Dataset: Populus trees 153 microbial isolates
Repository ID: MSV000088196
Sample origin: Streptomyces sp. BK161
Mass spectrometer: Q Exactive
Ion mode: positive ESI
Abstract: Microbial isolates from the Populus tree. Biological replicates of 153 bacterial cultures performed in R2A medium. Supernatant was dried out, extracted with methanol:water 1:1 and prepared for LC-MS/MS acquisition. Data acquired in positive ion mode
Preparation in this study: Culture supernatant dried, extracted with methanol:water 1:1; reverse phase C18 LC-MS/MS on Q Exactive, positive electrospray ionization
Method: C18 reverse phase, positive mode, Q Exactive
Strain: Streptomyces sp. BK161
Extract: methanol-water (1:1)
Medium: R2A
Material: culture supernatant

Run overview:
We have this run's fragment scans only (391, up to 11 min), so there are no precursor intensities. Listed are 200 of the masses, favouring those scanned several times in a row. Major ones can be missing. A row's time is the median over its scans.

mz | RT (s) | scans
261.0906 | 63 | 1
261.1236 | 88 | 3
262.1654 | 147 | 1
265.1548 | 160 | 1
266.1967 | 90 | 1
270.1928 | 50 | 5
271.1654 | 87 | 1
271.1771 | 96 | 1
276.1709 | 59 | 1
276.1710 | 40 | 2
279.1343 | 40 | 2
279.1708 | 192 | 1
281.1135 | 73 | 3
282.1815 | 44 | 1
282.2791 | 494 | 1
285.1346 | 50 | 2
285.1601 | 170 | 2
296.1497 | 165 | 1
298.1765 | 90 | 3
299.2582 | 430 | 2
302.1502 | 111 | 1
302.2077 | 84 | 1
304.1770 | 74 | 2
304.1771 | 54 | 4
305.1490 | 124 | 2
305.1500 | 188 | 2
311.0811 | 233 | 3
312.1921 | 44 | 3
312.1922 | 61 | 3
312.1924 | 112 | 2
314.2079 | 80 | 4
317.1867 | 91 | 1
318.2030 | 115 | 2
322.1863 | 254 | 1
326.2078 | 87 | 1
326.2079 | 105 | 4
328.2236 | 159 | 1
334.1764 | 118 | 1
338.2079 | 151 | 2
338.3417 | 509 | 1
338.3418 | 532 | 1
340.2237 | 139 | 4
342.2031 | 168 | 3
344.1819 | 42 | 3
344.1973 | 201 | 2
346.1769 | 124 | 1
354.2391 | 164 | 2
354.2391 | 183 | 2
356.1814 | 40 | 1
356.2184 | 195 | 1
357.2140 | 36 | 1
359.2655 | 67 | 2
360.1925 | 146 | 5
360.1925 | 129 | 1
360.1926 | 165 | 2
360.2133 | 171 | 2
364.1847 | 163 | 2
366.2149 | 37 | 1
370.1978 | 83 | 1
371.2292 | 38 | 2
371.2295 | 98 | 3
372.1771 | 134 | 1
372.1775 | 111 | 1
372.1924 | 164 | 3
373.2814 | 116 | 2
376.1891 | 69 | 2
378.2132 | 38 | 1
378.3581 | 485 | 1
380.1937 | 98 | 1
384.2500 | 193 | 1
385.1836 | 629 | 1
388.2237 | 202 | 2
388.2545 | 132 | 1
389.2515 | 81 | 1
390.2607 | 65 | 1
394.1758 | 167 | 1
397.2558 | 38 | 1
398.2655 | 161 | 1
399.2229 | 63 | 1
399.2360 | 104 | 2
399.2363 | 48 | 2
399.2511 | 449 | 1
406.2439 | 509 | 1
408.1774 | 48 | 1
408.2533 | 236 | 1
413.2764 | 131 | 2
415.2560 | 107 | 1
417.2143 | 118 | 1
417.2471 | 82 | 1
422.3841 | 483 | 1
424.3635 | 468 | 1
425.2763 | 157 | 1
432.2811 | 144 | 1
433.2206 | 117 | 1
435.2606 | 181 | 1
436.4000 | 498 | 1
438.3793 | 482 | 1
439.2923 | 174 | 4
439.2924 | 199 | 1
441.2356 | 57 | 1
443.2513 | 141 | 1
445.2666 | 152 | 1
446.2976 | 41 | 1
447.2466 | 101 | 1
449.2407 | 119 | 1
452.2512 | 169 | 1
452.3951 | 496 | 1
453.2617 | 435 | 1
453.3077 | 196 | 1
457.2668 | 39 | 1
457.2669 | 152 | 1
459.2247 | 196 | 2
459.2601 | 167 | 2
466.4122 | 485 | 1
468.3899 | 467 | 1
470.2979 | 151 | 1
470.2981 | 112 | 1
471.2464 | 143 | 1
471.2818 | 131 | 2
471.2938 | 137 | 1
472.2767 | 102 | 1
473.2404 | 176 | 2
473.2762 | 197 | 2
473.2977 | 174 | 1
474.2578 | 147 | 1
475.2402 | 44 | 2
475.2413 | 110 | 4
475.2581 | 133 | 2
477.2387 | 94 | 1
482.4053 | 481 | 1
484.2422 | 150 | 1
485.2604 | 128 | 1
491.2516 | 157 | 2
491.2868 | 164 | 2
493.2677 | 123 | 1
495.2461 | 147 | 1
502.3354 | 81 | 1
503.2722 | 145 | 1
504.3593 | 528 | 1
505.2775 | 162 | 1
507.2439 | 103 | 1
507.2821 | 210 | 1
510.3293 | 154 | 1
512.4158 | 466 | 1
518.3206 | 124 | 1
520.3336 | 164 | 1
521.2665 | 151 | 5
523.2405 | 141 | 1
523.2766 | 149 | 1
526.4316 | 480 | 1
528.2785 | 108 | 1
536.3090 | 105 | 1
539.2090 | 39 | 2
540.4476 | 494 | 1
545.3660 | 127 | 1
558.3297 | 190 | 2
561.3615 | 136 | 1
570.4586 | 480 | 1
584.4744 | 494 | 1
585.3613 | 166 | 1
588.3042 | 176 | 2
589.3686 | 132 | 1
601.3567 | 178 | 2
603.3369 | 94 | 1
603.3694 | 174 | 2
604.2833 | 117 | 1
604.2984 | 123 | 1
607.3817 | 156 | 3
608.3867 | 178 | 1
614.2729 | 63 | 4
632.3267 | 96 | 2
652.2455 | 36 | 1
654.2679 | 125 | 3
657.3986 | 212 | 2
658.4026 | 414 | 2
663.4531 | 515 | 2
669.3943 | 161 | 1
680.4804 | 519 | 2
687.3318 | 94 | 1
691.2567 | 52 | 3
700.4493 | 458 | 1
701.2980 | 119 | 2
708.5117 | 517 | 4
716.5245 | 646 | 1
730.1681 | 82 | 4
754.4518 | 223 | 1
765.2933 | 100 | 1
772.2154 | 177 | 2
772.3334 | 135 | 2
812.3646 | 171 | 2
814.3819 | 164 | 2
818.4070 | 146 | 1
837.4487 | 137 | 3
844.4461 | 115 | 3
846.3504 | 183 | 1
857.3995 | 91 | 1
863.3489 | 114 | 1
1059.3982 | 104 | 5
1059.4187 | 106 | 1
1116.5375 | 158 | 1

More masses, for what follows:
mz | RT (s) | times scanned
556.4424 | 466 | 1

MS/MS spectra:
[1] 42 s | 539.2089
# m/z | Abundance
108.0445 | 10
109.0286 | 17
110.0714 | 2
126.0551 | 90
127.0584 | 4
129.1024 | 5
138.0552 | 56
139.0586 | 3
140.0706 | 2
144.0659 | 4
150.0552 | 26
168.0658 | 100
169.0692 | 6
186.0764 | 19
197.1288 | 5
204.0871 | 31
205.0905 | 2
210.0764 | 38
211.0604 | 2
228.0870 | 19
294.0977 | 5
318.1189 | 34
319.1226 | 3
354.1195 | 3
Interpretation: [M+H]+ of (NAG)(DAM)-None (C21H34N2O14); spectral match. CC(=O)NC1C(OC2C(COC(C)=O)OC(O)C(NC(C)=O)C2OC(C)C(=O)O)OC(CO)C(O)C1O Stereochemistry is not determined.
Peak assignments: 126.0551 C6H8NO2+ | 138.0552 C7H8NO2+ | 144.0659 C6H10NO3+ | 150.0552 C8H8NO2+ | 168.0658 C8H10NO3+ | 186.0764 C8H12NO4+ | 204.0871 C8H14NO5+ HexNAc oxonium | 210.0764 C10H12NO4+ | 228.0870 C10H14NO5+ | 294.0977 C14H16NO6+ | 318.1189 C13H20NO8+ (*C1C(COC(C)=O)OC(O)C(NC(C)=O)C1OC(C)C(=O)O)

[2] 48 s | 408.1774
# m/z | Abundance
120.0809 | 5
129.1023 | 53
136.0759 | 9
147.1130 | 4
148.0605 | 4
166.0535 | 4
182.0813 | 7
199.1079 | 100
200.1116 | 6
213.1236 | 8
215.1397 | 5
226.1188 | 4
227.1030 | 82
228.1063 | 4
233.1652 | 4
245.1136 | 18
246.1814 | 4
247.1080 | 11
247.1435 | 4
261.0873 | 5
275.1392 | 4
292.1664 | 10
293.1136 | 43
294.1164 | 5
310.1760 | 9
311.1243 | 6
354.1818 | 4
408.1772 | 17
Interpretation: Tentatively Pro-Glu-Tyr, O=C(O)CCC(NC(=O)C1CCCN1)C(=O)NC(Cc1ccc(O)cc1)C(=O)O or a related isomer (C19H25N3O7, [M+H]+). Confidence 0.52.
Peak assignments: 120.0809 C8H10N+ | 136.0759 C8H10NO+ | 147.1130 C6H15N2O2+ | 182.0813 C9H12NO3+ | 199.1079 C9H15N2O3+ | 213.1236 C10H17N2O3+ loss of C9H9NO4 | 215.1397 C10H19N2O3+ loss of C9H7NO4 | 227.1030 C10H15N2O4+ loss of C9H11NO3 | 233.1652 C14H21N2O+ loss of C5H5NO6 | 245.1136 C10H17N2O5+ loss of C9H9NO2 | 247.1080 C13H15N2O3+ loss of C6H11NO4 | 261.0873 C13H13N2O4+ loss of C6H13NO3 | 275.1392 C15H19N2O3+ loss of C4H7NO4 | 292.1664 C15H22N3O3+ loss of C4H4O4 | 293.1136 C14H17N2O5+ loss of C5H9NO2 | 310.1760 C15H24N3O4+ loss of C4H2O3 | 311.1243 C14H19N2O6+ loss of C5H7NO | 408.1772 precursor
Structure candidates for C19H25N3O7 [M+H]+, most likely first: Pro-Glu-Tyr, O=C(O)CCC(NC(=O)C1CCCN1)C(=O)NC(Cc1ccc(O)cc1)C(=O)O (0.30) | other (0.70)

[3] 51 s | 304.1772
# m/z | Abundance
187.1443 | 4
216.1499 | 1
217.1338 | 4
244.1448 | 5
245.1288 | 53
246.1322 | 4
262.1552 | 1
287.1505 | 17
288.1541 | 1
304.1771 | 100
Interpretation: Tentatively N=C(N)NCCCC1NC(=O)C(Cc2ccccc2)NC1=O or a related isomer (C15H21N5O2, [M+H]+). Confidence 0.66. Class: Carboxylic acids and derivatives.
Peak assignments: 187.1443 C9H19N2O2+ loss of C6H3N3 | 217.1338 C13H17N2O+ loss of C2H5N3O | 244.1448 C14H18N3O+ loss of CH4N2O | 245.1288 C14H17N2O2+ loss of CH5N3 | 287.1505 C15H19N4O2+ loss of NH3 | 304.1771 precursor

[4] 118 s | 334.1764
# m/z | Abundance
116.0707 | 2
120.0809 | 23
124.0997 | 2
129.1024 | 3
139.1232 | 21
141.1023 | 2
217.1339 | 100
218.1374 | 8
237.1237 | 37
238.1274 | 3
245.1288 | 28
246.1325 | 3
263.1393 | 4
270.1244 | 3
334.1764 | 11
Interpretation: Tentatively Pro-Phe-Ala, CC(NC(=O)C(Cc1ccccc1)NC(=O)C1CCCN1)C(=O)O or a related isomer (C17H23N3O4, [M+H]+). Confidence 0.52. Class: Polypeptides.
Peak assignments: 120.0809 C8H10N+ | 139.1232 C8H15N2+ loss of C9H9NO4 | 217.1339 C13H17N2O+ loss of C4H7NO3 | 237.1237 C12H17N2O3+ loss of C5H7NO | 245.1288 C14H17N2O2+ loss of C3H7NO2 | 334.1764 precursor
Structure candidates for C17H23N3O4 [M+H]+, most likely first: Pro-Phe-Ala, CC(NC(=O)C(Cc1ccccc1)NC(=O)C1CCCN1)C(=O)O (0.42) | other (0.58)

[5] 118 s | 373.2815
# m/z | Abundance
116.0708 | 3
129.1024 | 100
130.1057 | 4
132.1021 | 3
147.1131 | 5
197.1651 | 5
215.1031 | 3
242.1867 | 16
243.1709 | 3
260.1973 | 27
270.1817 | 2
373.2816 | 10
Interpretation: Tentatively Lys-Ile-Leu, CCC(C)C(NC(=O)C(N)CCCCN)C(=O)NC(CC(C)C)C(=O)O or a related isomer (C18H36N4O4, [M+H]+). Confidence 0.52.
Peak assignments: 147.1131 C6H15N2O2+ | 197.1651 C11H21N2O+ loss of C7H16N2O3 | 242.1867 C12H24N3O2+ loss of C6H13NO2 | 260.1973 C12H26N3O3+ loss of C6H11NO | 373.2816 precursor

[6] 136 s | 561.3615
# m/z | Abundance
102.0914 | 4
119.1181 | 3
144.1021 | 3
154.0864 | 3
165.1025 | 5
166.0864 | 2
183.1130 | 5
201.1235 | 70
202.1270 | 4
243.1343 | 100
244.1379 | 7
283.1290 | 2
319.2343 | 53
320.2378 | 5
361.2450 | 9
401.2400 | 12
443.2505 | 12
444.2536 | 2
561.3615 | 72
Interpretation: C25H48N6O8, seen as [M+H]+. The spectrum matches deferoxamine, N(CCCCCN(O)C(=O)CCC(=O)NCCCCCN(O)C(C)=O)C(=O)CCC(=O)N(O)CCCCCN (MSI level 2). Regioisomers cannot be ruled out by MS2.
Peak assignments: 102.0914 C5H12NO+ | 119.1181 C5H15N2O+ (*N(O)CCCCCN) | 144.1021 C7H14NO2+ (*CCCCCN(O)C(C)=O) | 154.0864 C8H12NO2+ | 165.1025 C9H13N2O+ | 166.0864 C9H12NO2+ | 183.1130 C9H15N2O2+ | 201.1235 C9H17N2O3+ | 243.1343 C11H19N2O4+ (*C(=O)CCC(=O)NCCCCCN(O)C(C)=O) | 283.1290 C13H19N2O5+ | 319.2343 C14H31N4O4+ (*N(O)CCCCCNC(=O)CCC(=O)N(O)CCCCCN) | 361.2450 C16H33N4O5+ | 401.2400 C18H33N4O6+ loss of C7H16N2O2 | 443.2505 C20H35N4O7+ loss of C5H14N2O | 561.3615 precursor

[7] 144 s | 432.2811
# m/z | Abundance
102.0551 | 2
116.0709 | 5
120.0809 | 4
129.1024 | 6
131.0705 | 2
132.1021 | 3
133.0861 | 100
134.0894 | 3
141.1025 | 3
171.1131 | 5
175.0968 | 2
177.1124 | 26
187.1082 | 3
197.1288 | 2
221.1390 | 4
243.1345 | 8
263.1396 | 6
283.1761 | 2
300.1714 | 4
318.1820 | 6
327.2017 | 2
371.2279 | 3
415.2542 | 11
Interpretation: [M+NH4]+ of C18H38O10, probably Nonaethylene glycol, OCCOCCOCCOCCOCCOCCOCCOCCOCCO. Confidence 0.88. Class: Organooxygen compounds.
Peak assignments: 133.0861 C6H13O3+ (*CCOCCOCCO) | 177.1124 C8H17O4+ (*CCOCCOCCOCCO) | 221.1390 C10H21O5+ (*CCOCCOCCOCCOCCO) | 415.2542 C18H39O10+ loss of NH3
Structure candidates for C18H38O10 [M+NH4]+, most likely first: Nonaethylene glycol, OCCOCCOCCOCCOCCOCCOCCOCCOCCO (0.88) | other (0.12)

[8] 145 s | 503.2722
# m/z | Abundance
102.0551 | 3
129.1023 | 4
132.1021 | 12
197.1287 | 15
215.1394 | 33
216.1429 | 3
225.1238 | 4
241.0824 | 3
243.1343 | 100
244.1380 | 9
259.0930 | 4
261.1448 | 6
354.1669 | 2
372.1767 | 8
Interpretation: Tentatively CC(C)CC(N)C(=O)NC(CCC(=O)O)C(=O)NC(CCC(=O)O)C(=O)NC(CC(C)C)C(=O)O or a related isomer (C22H38N4O9, [M+H]+). Confidence 0.51. Class: Polypeptides.
Peak assignments: 132.1021 C6H14NO2+ | 197.1287 C10H17N2O2+ | 215.1394 C10H19N2O3+ | 243.1343 C11H19N2O4+ | 261.1448 C11H21N2O5+ | 372.1767 C16H26N3O7+ loss of C6H13NO2
Structure candidates for C22H38N4O9 [M+H]+, most likely first: CC(C)CC(N)C(=O)NC(CCC(=O)O)C(=O)NC(CCC(=O)O)C(=O)NC(CC(C)C)C(=O)O (0.16) | other (0.84)

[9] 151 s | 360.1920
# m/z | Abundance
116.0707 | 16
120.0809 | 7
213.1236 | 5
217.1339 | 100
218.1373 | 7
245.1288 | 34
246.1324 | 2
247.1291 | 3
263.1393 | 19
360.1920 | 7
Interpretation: [M+H]+ of C19H25N3O4; probably Pro-Phe-Pro, O=C(NC(Cc1ccccc1)C(=O)N1CCCC1C(=O)O)C1CCCN1 or a near isomer. Confidence 0.73. Class: Polypeptides.
Peak assignments: 116.0707 C5H10NO2+ | 120.0809 C8H10N+ | 213.1236 C10H17N2O3+ loss of C9H9NO | 217.1339 C13H17N2O+ loss of C6H9NO3 | 245.1288 C14H17N2O2+ loss of C5H9NO2 | 263.1393 C14H19N2O3+ loss of C5H7NO | 360.1920 precursor

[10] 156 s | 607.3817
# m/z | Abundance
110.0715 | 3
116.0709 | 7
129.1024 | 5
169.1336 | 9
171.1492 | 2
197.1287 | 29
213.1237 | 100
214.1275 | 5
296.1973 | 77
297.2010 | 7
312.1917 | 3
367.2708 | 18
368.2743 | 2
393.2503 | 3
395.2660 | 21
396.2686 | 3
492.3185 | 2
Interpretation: Tentatively CC(C)C(NC(=O)C1CCCN1)C(=O)NC(C(=O)NC(C(=O)N1CCCC1C(=O)N1CCCC1C(=O)O)C(C)C)C(C)C or a related isomer (C30H50N6O7, [M+H]+). Confidence 0.65. Class: Polypeptides.
Peak assignments: 116.0709 C5H10NO2+ | 169.1336 C9H17N2O+ | 197.1287 C10H17N2O2+ | 213.1237 C10H17N2O3+ | 296.1973 C15H26N3O3+ | 395.2660 C20H35N4O4+

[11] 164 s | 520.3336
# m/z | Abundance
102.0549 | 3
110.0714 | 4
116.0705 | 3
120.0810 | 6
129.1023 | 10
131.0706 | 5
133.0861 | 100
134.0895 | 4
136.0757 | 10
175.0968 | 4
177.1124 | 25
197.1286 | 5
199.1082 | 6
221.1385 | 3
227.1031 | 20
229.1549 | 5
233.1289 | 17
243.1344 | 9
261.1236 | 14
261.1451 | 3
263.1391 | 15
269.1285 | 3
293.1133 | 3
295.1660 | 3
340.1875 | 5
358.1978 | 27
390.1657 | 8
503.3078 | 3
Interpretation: [M+NH4]+ of C22H46O12; probably undecaethylene glycol, OCCOCCOCCOCCOCCOCCOCCOCCOCCOCCOCCO or a near isomer. Confidence 0.78. Class: Organooxygen compounds.
Peak assignments: 131.0706 C6H11O3+ | 133.0861 C6H13O3+ | 177.1124 C8H17O4+
Structure candidates for C22H46O12 [M+NH4]+, most likely first: undecaethylene glycol, OCCOCCOCCOCCOCCOCCOCCOCCOCCOCCOCCO (0.39) | other (0.61)

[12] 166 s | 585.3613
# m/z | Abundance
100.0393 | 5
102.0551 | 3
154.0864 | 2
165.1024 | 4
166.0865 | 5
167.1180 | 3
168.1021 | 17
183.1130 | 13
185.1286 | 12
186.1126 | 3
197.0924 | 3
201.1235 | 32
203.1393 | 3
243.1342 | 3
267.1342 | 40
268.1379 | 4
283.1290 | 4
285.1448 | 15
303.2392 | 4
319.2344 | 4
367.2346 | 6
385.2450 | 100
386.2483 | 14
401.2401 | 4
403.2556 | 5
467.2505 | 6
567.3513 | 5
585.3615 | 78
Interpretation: Putatively dehydroxynocardamine (C27H48N6O8, [M+H]+): O=C1CCC(=O)NCCCCCNC(=O)CCC(=O)NCCCCCN(O)C(=O)CCC(=O)NCCCCCN1O Isomers are not excluded. Belongs to Phenylpropanoids and polyketides / Macrolactams.
Peak assignments: 100.0393 C4H6NO2+ | 154.0864 C8H12NO2+ | 165.1024 C9H13N2O+ | 166.0865 C9H12NO2+ | 167.1180 C9H15N2O+ | 168.1021 C9H14NO2+ | 183.1130 C9H15N2O2+ | 185.1286 C9H17N2O2+ | 186.1126 C9H16NO3+ | 201.1235 C9H17N2O3+ | 203.1393 C9H19N2O3+ | 267.1342 C13H19N2O4+ | 283.1290 C13H19N2O5+ | 285.1448 C13H21N2O5+ | 303.2392 C14H31N4O3+ | 319.2344 C14H31N4O4+ | 367.2346 C18H31N4O4+ | 385.2450 C18H33N4O5+ | 401.2401 C18H33N4O6+ loss of C9H16N2O2 | 403.2556 C18H35N4O6+ loss of C9H14N2O2 | 467.2505 C22H35N4O7+ loss of C5H14N2O | 585.3615 precursor

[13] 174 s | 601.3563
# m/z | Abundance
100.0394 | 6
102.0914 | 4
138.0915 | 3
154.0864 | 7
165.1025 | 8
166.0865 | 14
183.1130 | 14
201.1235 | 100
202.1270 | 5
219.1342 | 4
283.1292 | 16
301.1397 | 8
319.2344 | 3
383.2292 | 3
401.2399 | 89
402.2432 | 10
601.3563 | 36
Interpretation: C27H48N6O9, seen as [M+H]+. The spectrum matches deferrioxamine E, O=C1CCC(=O)N(O)CCCCCNC(=O)CCC(=O)N(O)CCCCCNC(=O)CCC(=O)N(O)CCCCCN1 (MSI level 2). (Phenylpropanoids and polyketides > Macrolactams).
Peak assignments: 100.0394 C4H6NO2+ | 102.0914 C5H12NO+ | 138.0915 C8H12NO+ | 154.0864 C8H12NO2+ | 165.1025 C9H13N2O+ | 166.0865 C9H12NO2+ | 183.1130 C9H15N2O2+ | 201.1235 C9H17N2O3+ | 219.1342 C9H19N2O4+ | 283.1292 C13H19N2O5+ | 301.1397 C13H21N2O6+ | 319.2344 C14H31N4O4+ | 401.2399 C18H33N4O6+ | 601.3563 precursor

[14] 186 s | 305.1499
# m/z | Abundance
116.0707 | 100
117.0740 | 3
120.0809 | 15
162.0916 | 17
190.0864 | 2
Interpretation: [M+H]+ of C16H20N2O4; probably CC(=O)NC(Cc1ccccc1)C(=O)N1CCCC1C(=O)O or a near isomer. Confidence 0.74. Class: Carboxylic acids and derivatives.
Peak assignments: 116.0707 C5H10NO2+ loss of C11H11NO2 | 120.0809 C8H10N+ loss of C8H11NO4 | 162.0916 C10H12NO+ loss of C6H9NO3

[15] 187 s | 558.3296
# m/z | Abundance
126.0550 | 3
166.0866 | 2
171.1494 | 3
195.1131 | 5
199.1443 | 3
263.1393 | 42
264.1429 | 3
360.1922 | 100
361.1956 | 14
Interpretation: [M+H]+ of C29H43N5O6; probably CC(C)C(N)C(=O)NC(C(=O)N1CCCC1C(=O)N1CCCC1C(=O)NC(Cc1ccccc1)C(=O)O)C(C)C or a near isomer. Confidence 0.78.
Peak assignments: 195.1131 C10H15N2O2+ | 263.1393 C14H19N2O3+ | 360.1922 C19H26N3O4+ loss of C10H18N2O2

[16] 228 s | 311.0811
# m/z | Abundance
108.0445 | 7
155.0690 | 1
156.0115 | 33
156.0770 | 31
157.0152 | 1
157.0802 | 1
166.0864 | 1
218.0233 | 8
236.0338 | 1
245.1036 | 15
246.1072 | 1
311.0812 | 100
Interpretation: [M+H]+, C12H14N4O4S, O=S(=O)(Nc1cc(OC)nc(OC)n1)c1ccc(N)cc1, Sulfadimethoxine [level 2].
Peak assignments: 108.0445 C6H6NO+ | 156.0115 C6H6NO2S+ (*S(=O)(=O)c1ccc(N)cc1) | 156.0770 C6H10N3O2+ (*Nc1cc(OC)nc(OC)n1) | 218.0233 C6H8N3O4S+ (*S(=O)(=O)Nc1cc(OC)nc(OC)n1) | 245.1036 C12H13N4O2+ loss of H2O2S | 311.0812 precursor

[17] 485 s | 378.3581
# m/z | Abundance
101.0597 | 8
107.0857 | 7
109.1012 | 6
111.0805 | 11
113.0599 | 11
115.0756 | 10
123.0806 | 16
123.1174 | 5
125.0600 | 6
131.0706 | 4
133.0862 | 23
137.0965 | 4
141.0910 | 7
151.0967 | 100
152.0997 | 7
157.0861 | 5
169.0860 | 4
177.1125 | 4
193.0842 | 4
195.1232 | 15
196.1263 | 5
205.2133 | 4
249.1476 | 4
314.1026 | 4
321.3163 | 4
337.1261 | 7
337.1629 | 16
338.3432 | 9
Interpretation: Tentatively 2-[2-(2-pentadecoxyethoxy)ethoxy]ethanol, CCCCCCCCCCCCCCCOCCOCCOCCO or a related isomer (C21H44O4, [M+NH4]+). Confidence 0.53.
Peak assignments: 101.0597 C5H9O2+ | 107.0857 C8H11+ | 109.1012 C8H13+ | 111.0805 C7H11O+ | 113.0599 C6H9O2+ | 115.0756 C6H11O2+ | 123.0806 C8H11O+ | 123.1174 C9H15+ | 131.0706 C6H11O3+ | 141.0910 C8H13O2+ | 151.0967 C6H15O4+

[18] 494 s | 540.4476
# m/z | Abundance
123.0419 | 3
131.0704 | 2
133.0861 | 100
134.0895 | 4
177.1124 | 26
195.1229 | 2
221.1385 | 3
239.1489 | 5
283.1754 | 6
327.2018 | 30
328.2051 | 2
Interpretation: Tentatively CCCCCCCCCCCCCCOCCOCCOCCOCCOCCOCCOCCO or a related isomer (C28H58O8, [M+NH4]+). Confidence 0.51.
Peak assignments: 239.1489 C10H23O6+ | 283.1754 C12H27O7+ | 327.2018 C14H31O8+

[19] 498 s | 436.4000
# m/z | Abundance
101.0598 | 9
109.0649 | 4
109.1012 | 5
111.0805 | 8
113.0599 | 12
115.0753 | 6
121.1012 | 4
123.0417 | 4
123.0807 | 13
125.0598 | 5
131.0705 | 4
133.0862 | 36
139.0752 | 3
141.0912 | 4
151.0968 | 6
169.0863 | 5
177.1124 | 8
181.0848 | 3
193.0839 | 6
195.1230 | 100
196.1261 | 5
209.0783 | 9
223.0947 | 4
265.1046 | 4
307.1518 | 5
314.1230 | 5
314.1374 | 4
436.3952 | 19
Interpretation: Tentatively 2-[2-[2-(2-hexadecoxyethoxy)ethoxy]ethoxy]ethanol, CCCCCCCCCCCCCCCCOCCOCCOCCOCCO or a related isomer (C24H50O5, [M+NH4]+). Confidence 0.67.
Peak assignments: 101.0598 C5H9O2+ | 109.1012 C8H13+ | 111.0805 C7H11O+ | 113.0599 C6H9O2+ | 115.0753 C6H11O2+ | 121.1012 C9H13+ | 123.0807 C8H11O+ | 125.0598 C7H9O2+ | 141.0912 C8H13O2+ | 151.0968 C6H15O4+ | 195.1230 C8H19O5+ | 436.3952 precursor

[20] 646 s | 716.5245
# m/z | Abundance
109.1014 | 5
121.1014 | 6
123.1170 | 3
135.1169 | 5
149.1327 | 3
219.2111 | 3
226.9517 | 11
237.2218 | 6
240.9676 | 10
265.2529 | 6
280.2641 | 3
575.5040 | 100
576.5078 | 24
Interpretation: [M+H]+ of PE 34:2, C39H74NO8P (rule-based lipid annotation). Sum composition; the individual chains are not resolved.
Peak assignments: 109.1014 C8H13+ | 121.1014 C9H13+ | 135.1169 C10H15+ | 237.2218 C16H29O+ | 265.2529 C18H33O+ | 575.5040 C37H67O4+ loss of C2H8NO4P

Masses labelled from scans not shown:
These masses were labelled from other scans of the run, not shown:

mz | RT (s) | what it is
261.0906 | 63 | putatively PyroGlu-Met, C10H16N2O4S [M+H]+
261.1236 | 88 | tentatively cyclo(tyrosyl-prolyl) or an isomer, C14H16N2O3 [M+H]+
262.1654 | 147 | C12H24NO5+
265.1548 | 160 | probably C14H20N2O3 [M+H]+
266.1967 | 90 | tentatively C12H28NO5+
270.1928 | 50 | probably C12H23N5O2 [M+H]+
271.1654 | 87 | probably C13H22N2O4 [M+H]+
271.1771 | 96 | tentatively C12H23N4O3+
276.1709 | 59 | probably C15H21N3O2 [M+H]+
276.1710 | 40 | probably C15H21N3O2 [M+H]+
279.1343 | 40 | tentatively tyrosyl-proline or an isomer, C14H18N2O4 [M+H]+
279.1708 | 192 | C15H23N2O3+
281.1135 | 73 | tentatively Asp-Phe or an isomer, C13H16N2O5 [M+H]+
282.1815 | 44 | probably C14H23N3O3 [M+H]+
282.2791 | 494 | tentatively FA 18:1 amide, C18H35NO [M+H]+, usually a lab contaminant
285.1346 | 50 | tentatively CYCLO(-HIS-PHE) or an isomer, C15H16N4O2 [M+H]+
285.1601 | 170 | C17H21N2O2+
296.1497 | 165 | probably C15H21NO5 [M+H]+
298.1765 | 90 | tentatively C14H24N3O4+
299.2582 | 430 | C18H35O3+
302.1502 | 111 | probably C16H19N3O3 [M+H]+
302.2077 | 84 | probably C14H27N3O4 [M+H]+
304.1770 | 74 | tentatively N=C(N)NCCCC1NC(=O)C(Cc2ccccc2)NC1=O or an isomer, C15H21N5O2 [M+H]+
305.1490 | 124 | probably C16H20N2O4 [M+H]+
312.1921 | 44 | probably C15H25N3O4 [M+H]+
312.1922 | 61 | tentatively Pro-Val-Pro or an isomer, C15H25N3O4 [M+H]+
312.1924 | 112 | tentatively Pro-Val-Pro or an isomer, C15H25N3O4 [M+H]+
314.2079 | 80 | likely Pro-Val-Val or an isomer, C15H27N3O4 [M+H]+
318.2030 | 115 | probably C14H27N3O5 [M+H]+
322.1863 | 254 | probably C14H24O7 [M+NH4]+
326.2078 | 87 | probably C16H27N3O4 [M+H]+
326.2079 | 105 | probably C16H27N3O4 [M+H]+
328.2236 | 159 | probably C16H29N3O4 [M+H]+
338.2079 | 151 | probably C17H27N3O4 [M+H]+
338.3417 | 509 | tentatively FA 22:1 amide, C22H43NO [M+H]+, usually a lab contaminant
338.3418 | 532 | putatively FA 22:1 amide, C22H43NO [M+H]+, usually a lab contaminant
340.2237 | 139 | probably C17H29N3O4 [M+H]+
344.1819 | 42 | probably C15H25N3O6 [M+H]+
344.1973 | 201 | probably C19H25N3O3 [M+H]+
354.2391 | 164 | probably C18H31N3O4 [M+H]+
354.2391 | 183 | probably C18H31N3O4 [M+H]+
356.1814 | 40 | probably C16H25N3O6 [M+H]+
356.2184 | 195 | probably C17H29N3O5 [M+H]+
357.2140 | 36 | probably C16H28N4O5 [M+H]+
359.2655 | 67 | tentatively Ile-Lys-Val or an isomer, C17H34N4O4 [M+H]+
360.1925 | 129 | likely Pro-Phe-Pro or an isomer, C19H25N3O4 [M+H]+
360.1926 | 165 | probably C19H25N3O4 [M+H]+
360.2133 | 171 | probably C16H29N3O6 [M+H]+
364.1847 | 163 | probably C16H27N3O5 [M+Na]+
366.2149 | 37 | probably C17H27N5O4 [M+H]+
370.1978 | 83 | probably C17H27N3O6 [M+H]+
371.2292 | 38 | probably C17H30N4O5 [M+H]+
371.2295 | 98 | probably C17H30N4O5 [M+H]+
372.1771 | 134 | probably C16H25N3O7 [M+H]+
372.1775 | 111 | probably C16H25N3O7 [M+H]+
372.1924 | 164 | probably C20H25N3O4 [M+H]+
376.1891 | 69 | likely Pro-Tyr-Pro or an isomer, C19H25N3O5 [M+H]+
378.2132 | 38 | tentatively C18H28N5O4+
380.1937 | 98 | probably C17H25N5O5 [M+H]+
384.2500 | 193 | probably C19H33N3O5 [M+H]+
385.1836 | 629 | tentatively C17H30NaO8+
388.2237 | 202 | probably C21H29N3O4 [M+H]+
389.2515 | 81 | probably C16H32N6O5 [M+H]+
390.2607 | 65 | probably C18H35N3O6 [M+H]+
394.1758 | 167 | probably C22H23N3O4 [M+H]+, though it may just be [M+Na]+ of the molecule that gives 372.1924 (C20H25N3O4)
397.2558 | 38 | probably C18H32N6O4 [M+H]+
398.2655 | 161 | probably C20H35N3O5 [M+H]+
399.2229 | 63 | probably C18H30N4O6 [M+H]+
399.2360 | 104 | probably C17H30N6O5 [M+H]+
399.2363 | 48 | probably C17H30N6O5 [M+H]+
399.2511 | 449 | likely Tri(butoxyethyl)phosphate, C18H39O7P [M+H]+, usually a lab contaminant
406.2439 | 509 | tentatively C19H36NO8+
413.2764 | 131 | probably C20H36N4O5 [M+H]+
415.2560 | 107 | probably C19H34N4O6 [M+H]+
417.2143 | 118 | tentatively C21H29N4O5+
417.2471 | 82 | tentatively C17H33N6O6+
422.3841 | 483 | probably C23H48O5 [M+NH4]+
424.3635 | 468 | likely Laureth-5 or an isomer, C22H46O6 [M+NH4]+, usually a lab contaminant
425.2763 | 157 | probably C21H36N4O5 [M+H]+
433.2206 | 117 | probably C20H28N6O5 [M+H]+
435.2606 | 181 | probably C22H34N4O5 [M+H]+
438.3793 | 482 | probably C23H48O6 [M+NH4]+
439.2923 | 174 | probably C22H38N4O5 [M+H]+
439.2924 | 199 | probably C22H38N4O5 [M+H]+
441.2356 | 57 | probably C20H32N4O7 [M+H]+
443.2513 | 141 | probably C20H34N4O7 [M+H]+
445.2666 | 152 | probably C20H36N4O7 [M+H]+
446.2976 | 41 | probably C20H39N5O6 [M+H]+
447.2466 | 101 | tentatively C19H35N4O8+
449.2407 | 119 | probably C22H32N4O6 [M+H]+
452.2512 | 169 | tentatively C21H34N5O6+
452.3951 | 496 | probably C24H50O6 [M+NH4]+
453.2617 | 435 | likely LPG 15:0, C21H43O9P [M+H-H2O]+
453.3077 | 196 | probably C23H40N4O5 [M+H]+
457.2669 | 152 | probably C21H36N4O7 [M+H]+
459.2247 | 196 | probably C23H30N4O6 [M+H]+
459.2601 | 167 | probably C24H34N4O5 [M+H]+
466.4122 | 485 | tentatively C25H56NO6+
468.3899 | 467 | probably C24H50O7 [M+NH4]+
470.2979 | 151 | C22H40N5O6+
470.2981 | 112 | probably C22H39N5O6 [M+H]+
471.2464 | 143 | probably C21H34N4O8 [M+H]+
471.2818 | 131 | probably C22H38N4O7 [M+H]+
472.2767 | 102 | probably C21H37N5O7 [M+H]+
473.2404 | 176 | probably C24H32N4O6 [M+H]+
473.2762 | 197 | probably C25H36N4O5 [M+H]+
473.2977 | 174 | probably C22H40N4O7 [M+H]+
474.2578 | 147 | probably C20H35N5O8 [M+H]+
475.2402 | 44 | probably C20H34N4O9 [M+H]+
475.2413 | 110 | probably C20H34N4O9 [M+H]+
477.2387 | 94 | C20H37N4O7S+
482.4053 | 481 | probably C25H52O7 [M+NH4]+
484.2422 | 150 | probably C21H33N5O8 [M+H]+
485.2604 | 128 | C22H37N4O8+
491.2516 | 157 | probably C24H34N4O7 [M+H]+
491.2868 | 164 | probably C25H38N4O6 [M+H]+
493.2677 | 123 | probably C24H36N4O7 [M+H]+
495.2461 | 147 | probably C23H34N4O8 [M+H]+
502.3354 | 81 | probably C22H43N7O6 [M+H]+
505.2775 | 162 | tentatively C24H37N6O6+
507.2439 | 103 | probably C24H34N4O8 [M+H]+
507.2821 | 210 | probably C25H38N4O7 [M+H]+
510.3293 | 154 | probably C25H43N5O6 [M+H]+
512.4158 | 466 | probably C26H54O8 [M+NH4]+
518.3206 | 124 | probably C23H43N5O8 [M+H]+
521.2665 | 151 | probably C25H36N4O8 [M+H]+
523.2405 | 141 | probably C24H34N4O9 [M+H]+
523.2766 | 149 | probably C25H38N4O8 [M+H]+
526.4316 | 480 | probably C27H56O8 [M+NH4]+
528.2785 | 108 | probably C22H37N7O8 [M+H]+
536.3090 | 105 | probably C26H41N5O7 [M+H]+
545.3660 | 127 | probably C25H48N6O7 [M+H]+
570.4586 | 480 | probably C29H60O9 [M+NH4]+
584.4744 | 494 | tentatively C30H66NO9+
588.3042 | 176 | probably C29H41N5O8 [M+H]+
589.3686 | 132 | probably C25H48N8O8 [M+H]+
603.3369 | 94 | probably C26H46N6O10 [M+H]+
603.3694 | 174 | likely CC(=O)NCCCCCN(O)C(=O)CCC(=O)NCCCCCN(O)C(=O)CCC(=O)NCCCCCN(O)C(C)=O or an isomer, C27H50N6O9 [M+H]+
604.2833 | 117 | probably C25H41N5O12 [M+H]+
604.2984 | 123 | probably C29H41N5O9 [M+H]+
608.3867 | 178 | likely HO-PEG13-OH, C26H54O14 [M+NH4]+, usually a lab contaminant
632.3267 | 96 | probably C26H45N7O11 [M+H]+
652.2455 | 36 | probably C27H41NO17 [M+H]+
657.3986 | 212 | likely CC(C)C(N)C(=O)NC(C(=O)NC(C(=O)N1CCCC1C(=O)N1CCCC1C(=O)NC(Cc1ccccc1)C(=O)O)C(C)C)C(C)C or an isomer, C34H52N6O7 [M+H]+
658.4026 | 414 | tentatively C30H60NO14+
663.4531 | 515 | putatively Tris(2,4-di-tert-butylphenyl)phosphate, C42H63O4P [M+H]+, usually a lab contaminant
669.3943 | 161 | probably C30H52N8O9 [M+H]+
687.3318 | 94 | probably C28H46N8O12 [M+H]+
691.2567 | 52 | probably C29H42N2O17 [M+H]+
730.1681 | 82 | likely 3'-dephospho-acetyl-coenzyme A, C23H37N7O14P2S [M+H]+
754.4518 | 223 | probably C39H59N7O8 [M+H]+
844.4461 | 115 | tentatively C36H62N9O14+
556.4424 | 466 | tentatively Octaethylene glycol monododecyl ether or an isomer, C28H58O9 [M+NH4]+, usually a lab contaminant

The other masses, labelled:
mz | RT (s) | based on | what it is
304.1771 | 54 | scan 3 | tentatively N=C(N)NCCCC1NC(=O)C(Cc2ccccc2)NC1=O or an isomer, C15H21N5O2 [M+H]+
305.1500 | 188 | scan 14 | likely CC(=O)NC(Cc1ccccc1)C(=O)N1CCCC1C(=O)O or an isomer, C16H20N2O4 [M+H]+
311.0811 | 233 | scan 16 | putatively Sulfadimethoxine, C12H14N4O4S [M+H]+, often an added standard
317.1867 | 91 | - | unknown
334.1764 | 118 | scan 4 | tentatively Pro-Phe-Ala or an isomer, C17H23N3O4 [M+H]+
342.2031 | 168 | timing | probably [M+H]+ of the molecule that gives 364.1847 (C16H27N3O5)
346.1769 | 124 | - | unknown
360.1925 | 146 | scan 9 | likely Pro-Phe-Pro or an isomer, C19H25N3O4 [M+H]+
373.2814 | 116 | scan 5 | tentatively Lys-Ile-Leu or an isomer, C18H36N4O4 [M+H]+
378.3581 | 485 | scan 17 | tentatively 2-[2-(2-pentadecoxyethoxy)ethoxy]ethanol or an isomer, C21H44O4 [M+NH4]+, usually a lab contaminant
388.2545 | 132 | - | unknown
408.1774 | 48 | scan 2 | tentatively Pro-Glu-Tyr or an isomer, C19H25N3O7 [M+H]+
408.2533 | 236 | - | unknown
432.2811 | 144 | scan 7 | likely Nonaethylene glycol, C18H38O10 [M+NH4]+, usually a lab contaminant
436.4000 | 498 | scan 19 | tentatively 2-[2-[2-(2-hexadecoxyethoxy)ethoxy]ethoxy]ethanol or an isomer, C24H50O5 [M+NH4]+, usually a lab contaminant
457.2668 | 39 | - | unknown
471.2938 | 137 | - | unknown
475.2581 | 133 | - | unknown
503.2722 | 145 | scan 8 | tentatively CC(C)CC(N)C(=O)NC(CCC(=O)O)C(=O)NC(CCC(=O)O)C(=O)NC(CC(C)C)C(=O)O or an isomer, C22H38N4O9 [M+H]+
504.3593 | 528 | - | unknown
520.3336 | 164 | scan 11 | likely undecaethylene glycol or an isomer, C22H46O12 [M+NH4]+, usually a lab contaminant
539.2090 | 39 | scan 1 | putatively (NAG)(DAM)-None, C21H34N2O14 [M+H]+
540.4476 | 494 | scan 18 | tentatively CCCCCCCCCCCCCCOCCOCCOCCOCCOCCOCCOCCO or an isomer, C28H58O8 [M+NH4]+, usually a lab contaminant
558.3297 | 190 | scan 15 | likely CC(C)C(N)C(=O)NC(C(=O)N1CCCC1C(=O)N1CCCC1C(=O)NC(Cc1ccccc1)C(=O)O)C(C)C or an isomer, C29H43N5O6 [M+H]+
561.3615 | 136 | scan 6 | putatively deferoxamine, C25H48N6O8 [M+H]+
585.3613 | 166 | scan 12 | putatively dehydroxynocardamine, C27H48N6O8 [M+H]+
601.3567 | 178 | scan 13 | putatively deferrioxamine E, C27H48N6O9 [M+H]+
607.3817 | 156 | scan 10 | tentatively CC(C)C(NC(=O)C1CCCN1)C(=O)NC(C(=O)NC(C(=O)N1CCCC1C(=O)N1CCCC1C(=O)O)C(C)C)C(C)C or an isomer, C30H50N6O7 [M+H]+
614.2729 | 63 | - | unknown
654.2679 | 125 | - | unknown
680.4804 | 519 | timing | probably [M+NH4]+ of the molecule that gives 663.4531 (putatively Tris(2,4-di-tert-butylphenyl)phosphate), usually a lab contaminant
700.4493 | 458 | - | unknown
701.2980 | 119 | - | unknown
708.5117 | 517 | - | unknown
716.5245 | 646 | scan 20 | PE 34:2, C39H74NO8P [M+H]+
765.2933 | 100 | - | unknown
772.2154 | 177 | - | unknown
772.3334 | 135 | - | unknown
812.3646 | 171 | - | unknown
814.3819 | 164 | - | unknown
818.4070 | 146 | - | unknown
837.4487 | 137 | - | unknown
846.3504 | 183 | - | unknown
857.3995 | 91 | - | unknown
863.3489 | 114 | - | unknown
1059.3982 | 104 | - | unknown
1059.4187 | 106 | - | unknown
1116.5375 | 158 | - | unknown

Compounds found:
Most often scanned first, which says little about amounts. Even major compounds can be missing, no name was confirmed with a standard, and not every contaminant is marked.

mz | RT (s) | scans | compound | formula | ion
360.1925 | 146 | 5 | likely Pro-Phe-Pro or an isomer | C19H25N3O4 | [M+H]+
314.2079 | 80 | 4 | likely Pro-Val-Val or an isomer | C15H27N3O4 | [M+H]+
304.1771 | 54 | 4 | tentatively N=C(N)NCCCC1NC(=O)C(Cc2ccccc2)NC1=O or an isomer | C15H21N5O2 | [M+H]+
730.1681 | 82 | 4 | likely 3'-dephospho-acetyl-coenzyme A | C23H37N7O14P2S | [M+H]+
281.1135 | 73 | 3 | tentatively Asp-Phe or an isomer | C13H16N2O5 | [M+H]+
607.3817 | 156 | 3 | tentatively CC(C)C(NC(=O)C1CCCN1)C(=O)NC(C(=O)NC(C(=O)N1CCCC1C(=O)N1CCCC1C(=O)O)C(C)C)C(C)C or an isomer | C30H50N6O7 | [M+H]+
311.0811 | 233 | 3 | putatively Sulfadimethoxine, often an added standard | C12H14N4O4S | [M+H]+
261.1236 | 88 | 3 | tentatively cyclo(tyrosyl-prolyl) or an isomer | C14H16N2O3 | [M+H]+
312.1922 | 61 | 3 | tentatively Pro-Val-Pro or an isomer | C15H25N3O4 | [M+H]+
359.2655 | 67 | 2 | tentatively Ile-Lys-Val or an isomer | C17H34N4O4 | [M+H]+
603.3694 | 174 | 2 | likely CC(=O)NCCCCCN(O)C(=O)CCC(=O)NCCCCCN(O)C(=O)CCC(=O)NCCCCCN(O)C(C)=O or an isomer | C27H50N6O9 | [M+H]+
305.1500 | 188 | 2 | likely CC(=O)NC(Cc1ccccc1)C(=O)N1CCCC1C(=O)O or an isomer | C16H20N2O4 | [M+H]+
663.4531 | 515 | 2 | putatively Tris(2,4-di-tert-butylphenyl)phosphate, usually a lab contaminant | C42H63O4P | [M+H]+
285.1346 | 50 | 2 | tentatively CYCLO(-HIS-PHE) or an isomer | C15H16N4O2 | [M+H]+
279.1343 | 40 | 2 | tentatively tyrosyl-proline or an isomer | C14H18N2O4 | [M+H]+
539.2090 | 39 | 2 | putatively (NAG)(DAM)-None | C21H34N2O14 | [M+H]+
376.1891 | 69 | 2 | likely Pro-Tyr-Pro or an isomer | C19H25N3O5 | [M+H]+
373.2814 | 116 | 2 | tentatively Lys-Ile-Leu or an isomer | C18H36N4O4 | [M+H]+
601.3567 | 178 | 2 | putatively deferrioxamine E | C27H48N6O9 | [M+H]+
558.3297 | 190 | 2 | likely CC(C)C(N)C(=O)NC(C(=O)N1CCCC1C(=O)N1CCCC1C(=O)NC(Cc1ccccc1)C(=O)O)C(C)C or an isomer | C29H43N5O6 | [M+H]+
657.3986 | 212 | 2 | likely CC(C)C(N)C(=O)NC(C(=O)NC(C(=O)N1CCCC1C(=O)N1CCCC1C(=O)NC(Cc1ccccc1)C(=O)O)C(C)C)C(C)C or an isomer | C34H52N6O7 | [M+H]+
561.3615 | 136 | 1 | putatively deferoxamine | C25H48N6O8 | [M+H]+
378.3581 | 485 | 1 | tentatively 2-[2-(2-pentadecoxyethoxy)ethoxy]ethanol or an isomer, usually a lab contaminant | C21H44O4 | [M+NH4]+
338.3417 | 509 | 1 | tentatively FA 22:1 amide, usually a lab contaminant | C22H43NO | [M+H]+
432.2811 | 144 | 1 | likely Nonaethylene glycol, usually a lab contaminant | C18H38O10 | [M+NH4]+
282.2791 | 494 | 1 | tentatively FA 18:1 amide, usually a lab contaminant | C18H35NO | [M+H]+
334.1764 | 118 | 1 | tentatively Pro-Phe-Ala or an isomer | C17H23N3O4 | [M+H]+
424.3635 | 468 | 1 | likely Laureth-5 or an isomer, usually a lab contaminant | C22H46O6 | [M+NH4]+
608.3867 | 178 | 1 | likely HO-PEG13-OH, usually a lab contaminant | C26H54O14 | [M+NH4]+
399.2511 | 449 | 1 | likely Tri(butoxyethyl)phosphate, usually a lab contaminant | C18H39O7P | [M+H]+
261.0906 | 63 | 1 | putatively PyroGlu-Met | C10H16N2O4S | [M+H]+
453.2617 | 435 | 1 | likely LPG 15:0 | C21H43O9P | [M+H-H2O]+
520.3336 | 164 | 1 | likely undecaethylene glycol or an isomer, usually a lab contaminant | C22H46O12 | [M+NH4]+
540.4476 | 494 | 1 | tentatively CCCCCCCCCCCCCCOCCOCCOCCOCCOCCOCCOCCO or an isomer, usually a lab contaminant | C28H58O8 | [M+NH4]+
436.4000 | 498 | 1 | tentatively 2-[2-[2-(2-hexadecoxyethoxy)ethoxy]ethoxy]ethanol or an isomer, usually a lab contaminant | C24H50O5 | [M+NH4]+
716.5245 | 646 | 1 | PE 34:2 | C39H74NO8P | [M+H]+
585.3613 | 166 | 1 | putatively dehydroxynocardamine | C27H48N6O8 | [M+H]+
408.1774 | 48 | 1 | tentatively Pro-Glu-Tyr or an isomer | C19H25N3O7 | [M+H]+
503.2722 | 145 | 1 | tentatively CC(C)CC(N)C(=O)NC(CCC(=O)O)C(=O)NC(CCC(=O)O)C(=O)NC(CC(C)C)C(=O)O or an isomer | C22H38N4O9 | [M+H]+
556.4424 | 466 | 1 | tentatively Octaethylene glycol monododecyl ether or an isomer, usually a lab contaminant | C28H58O9 | [M+NH4]+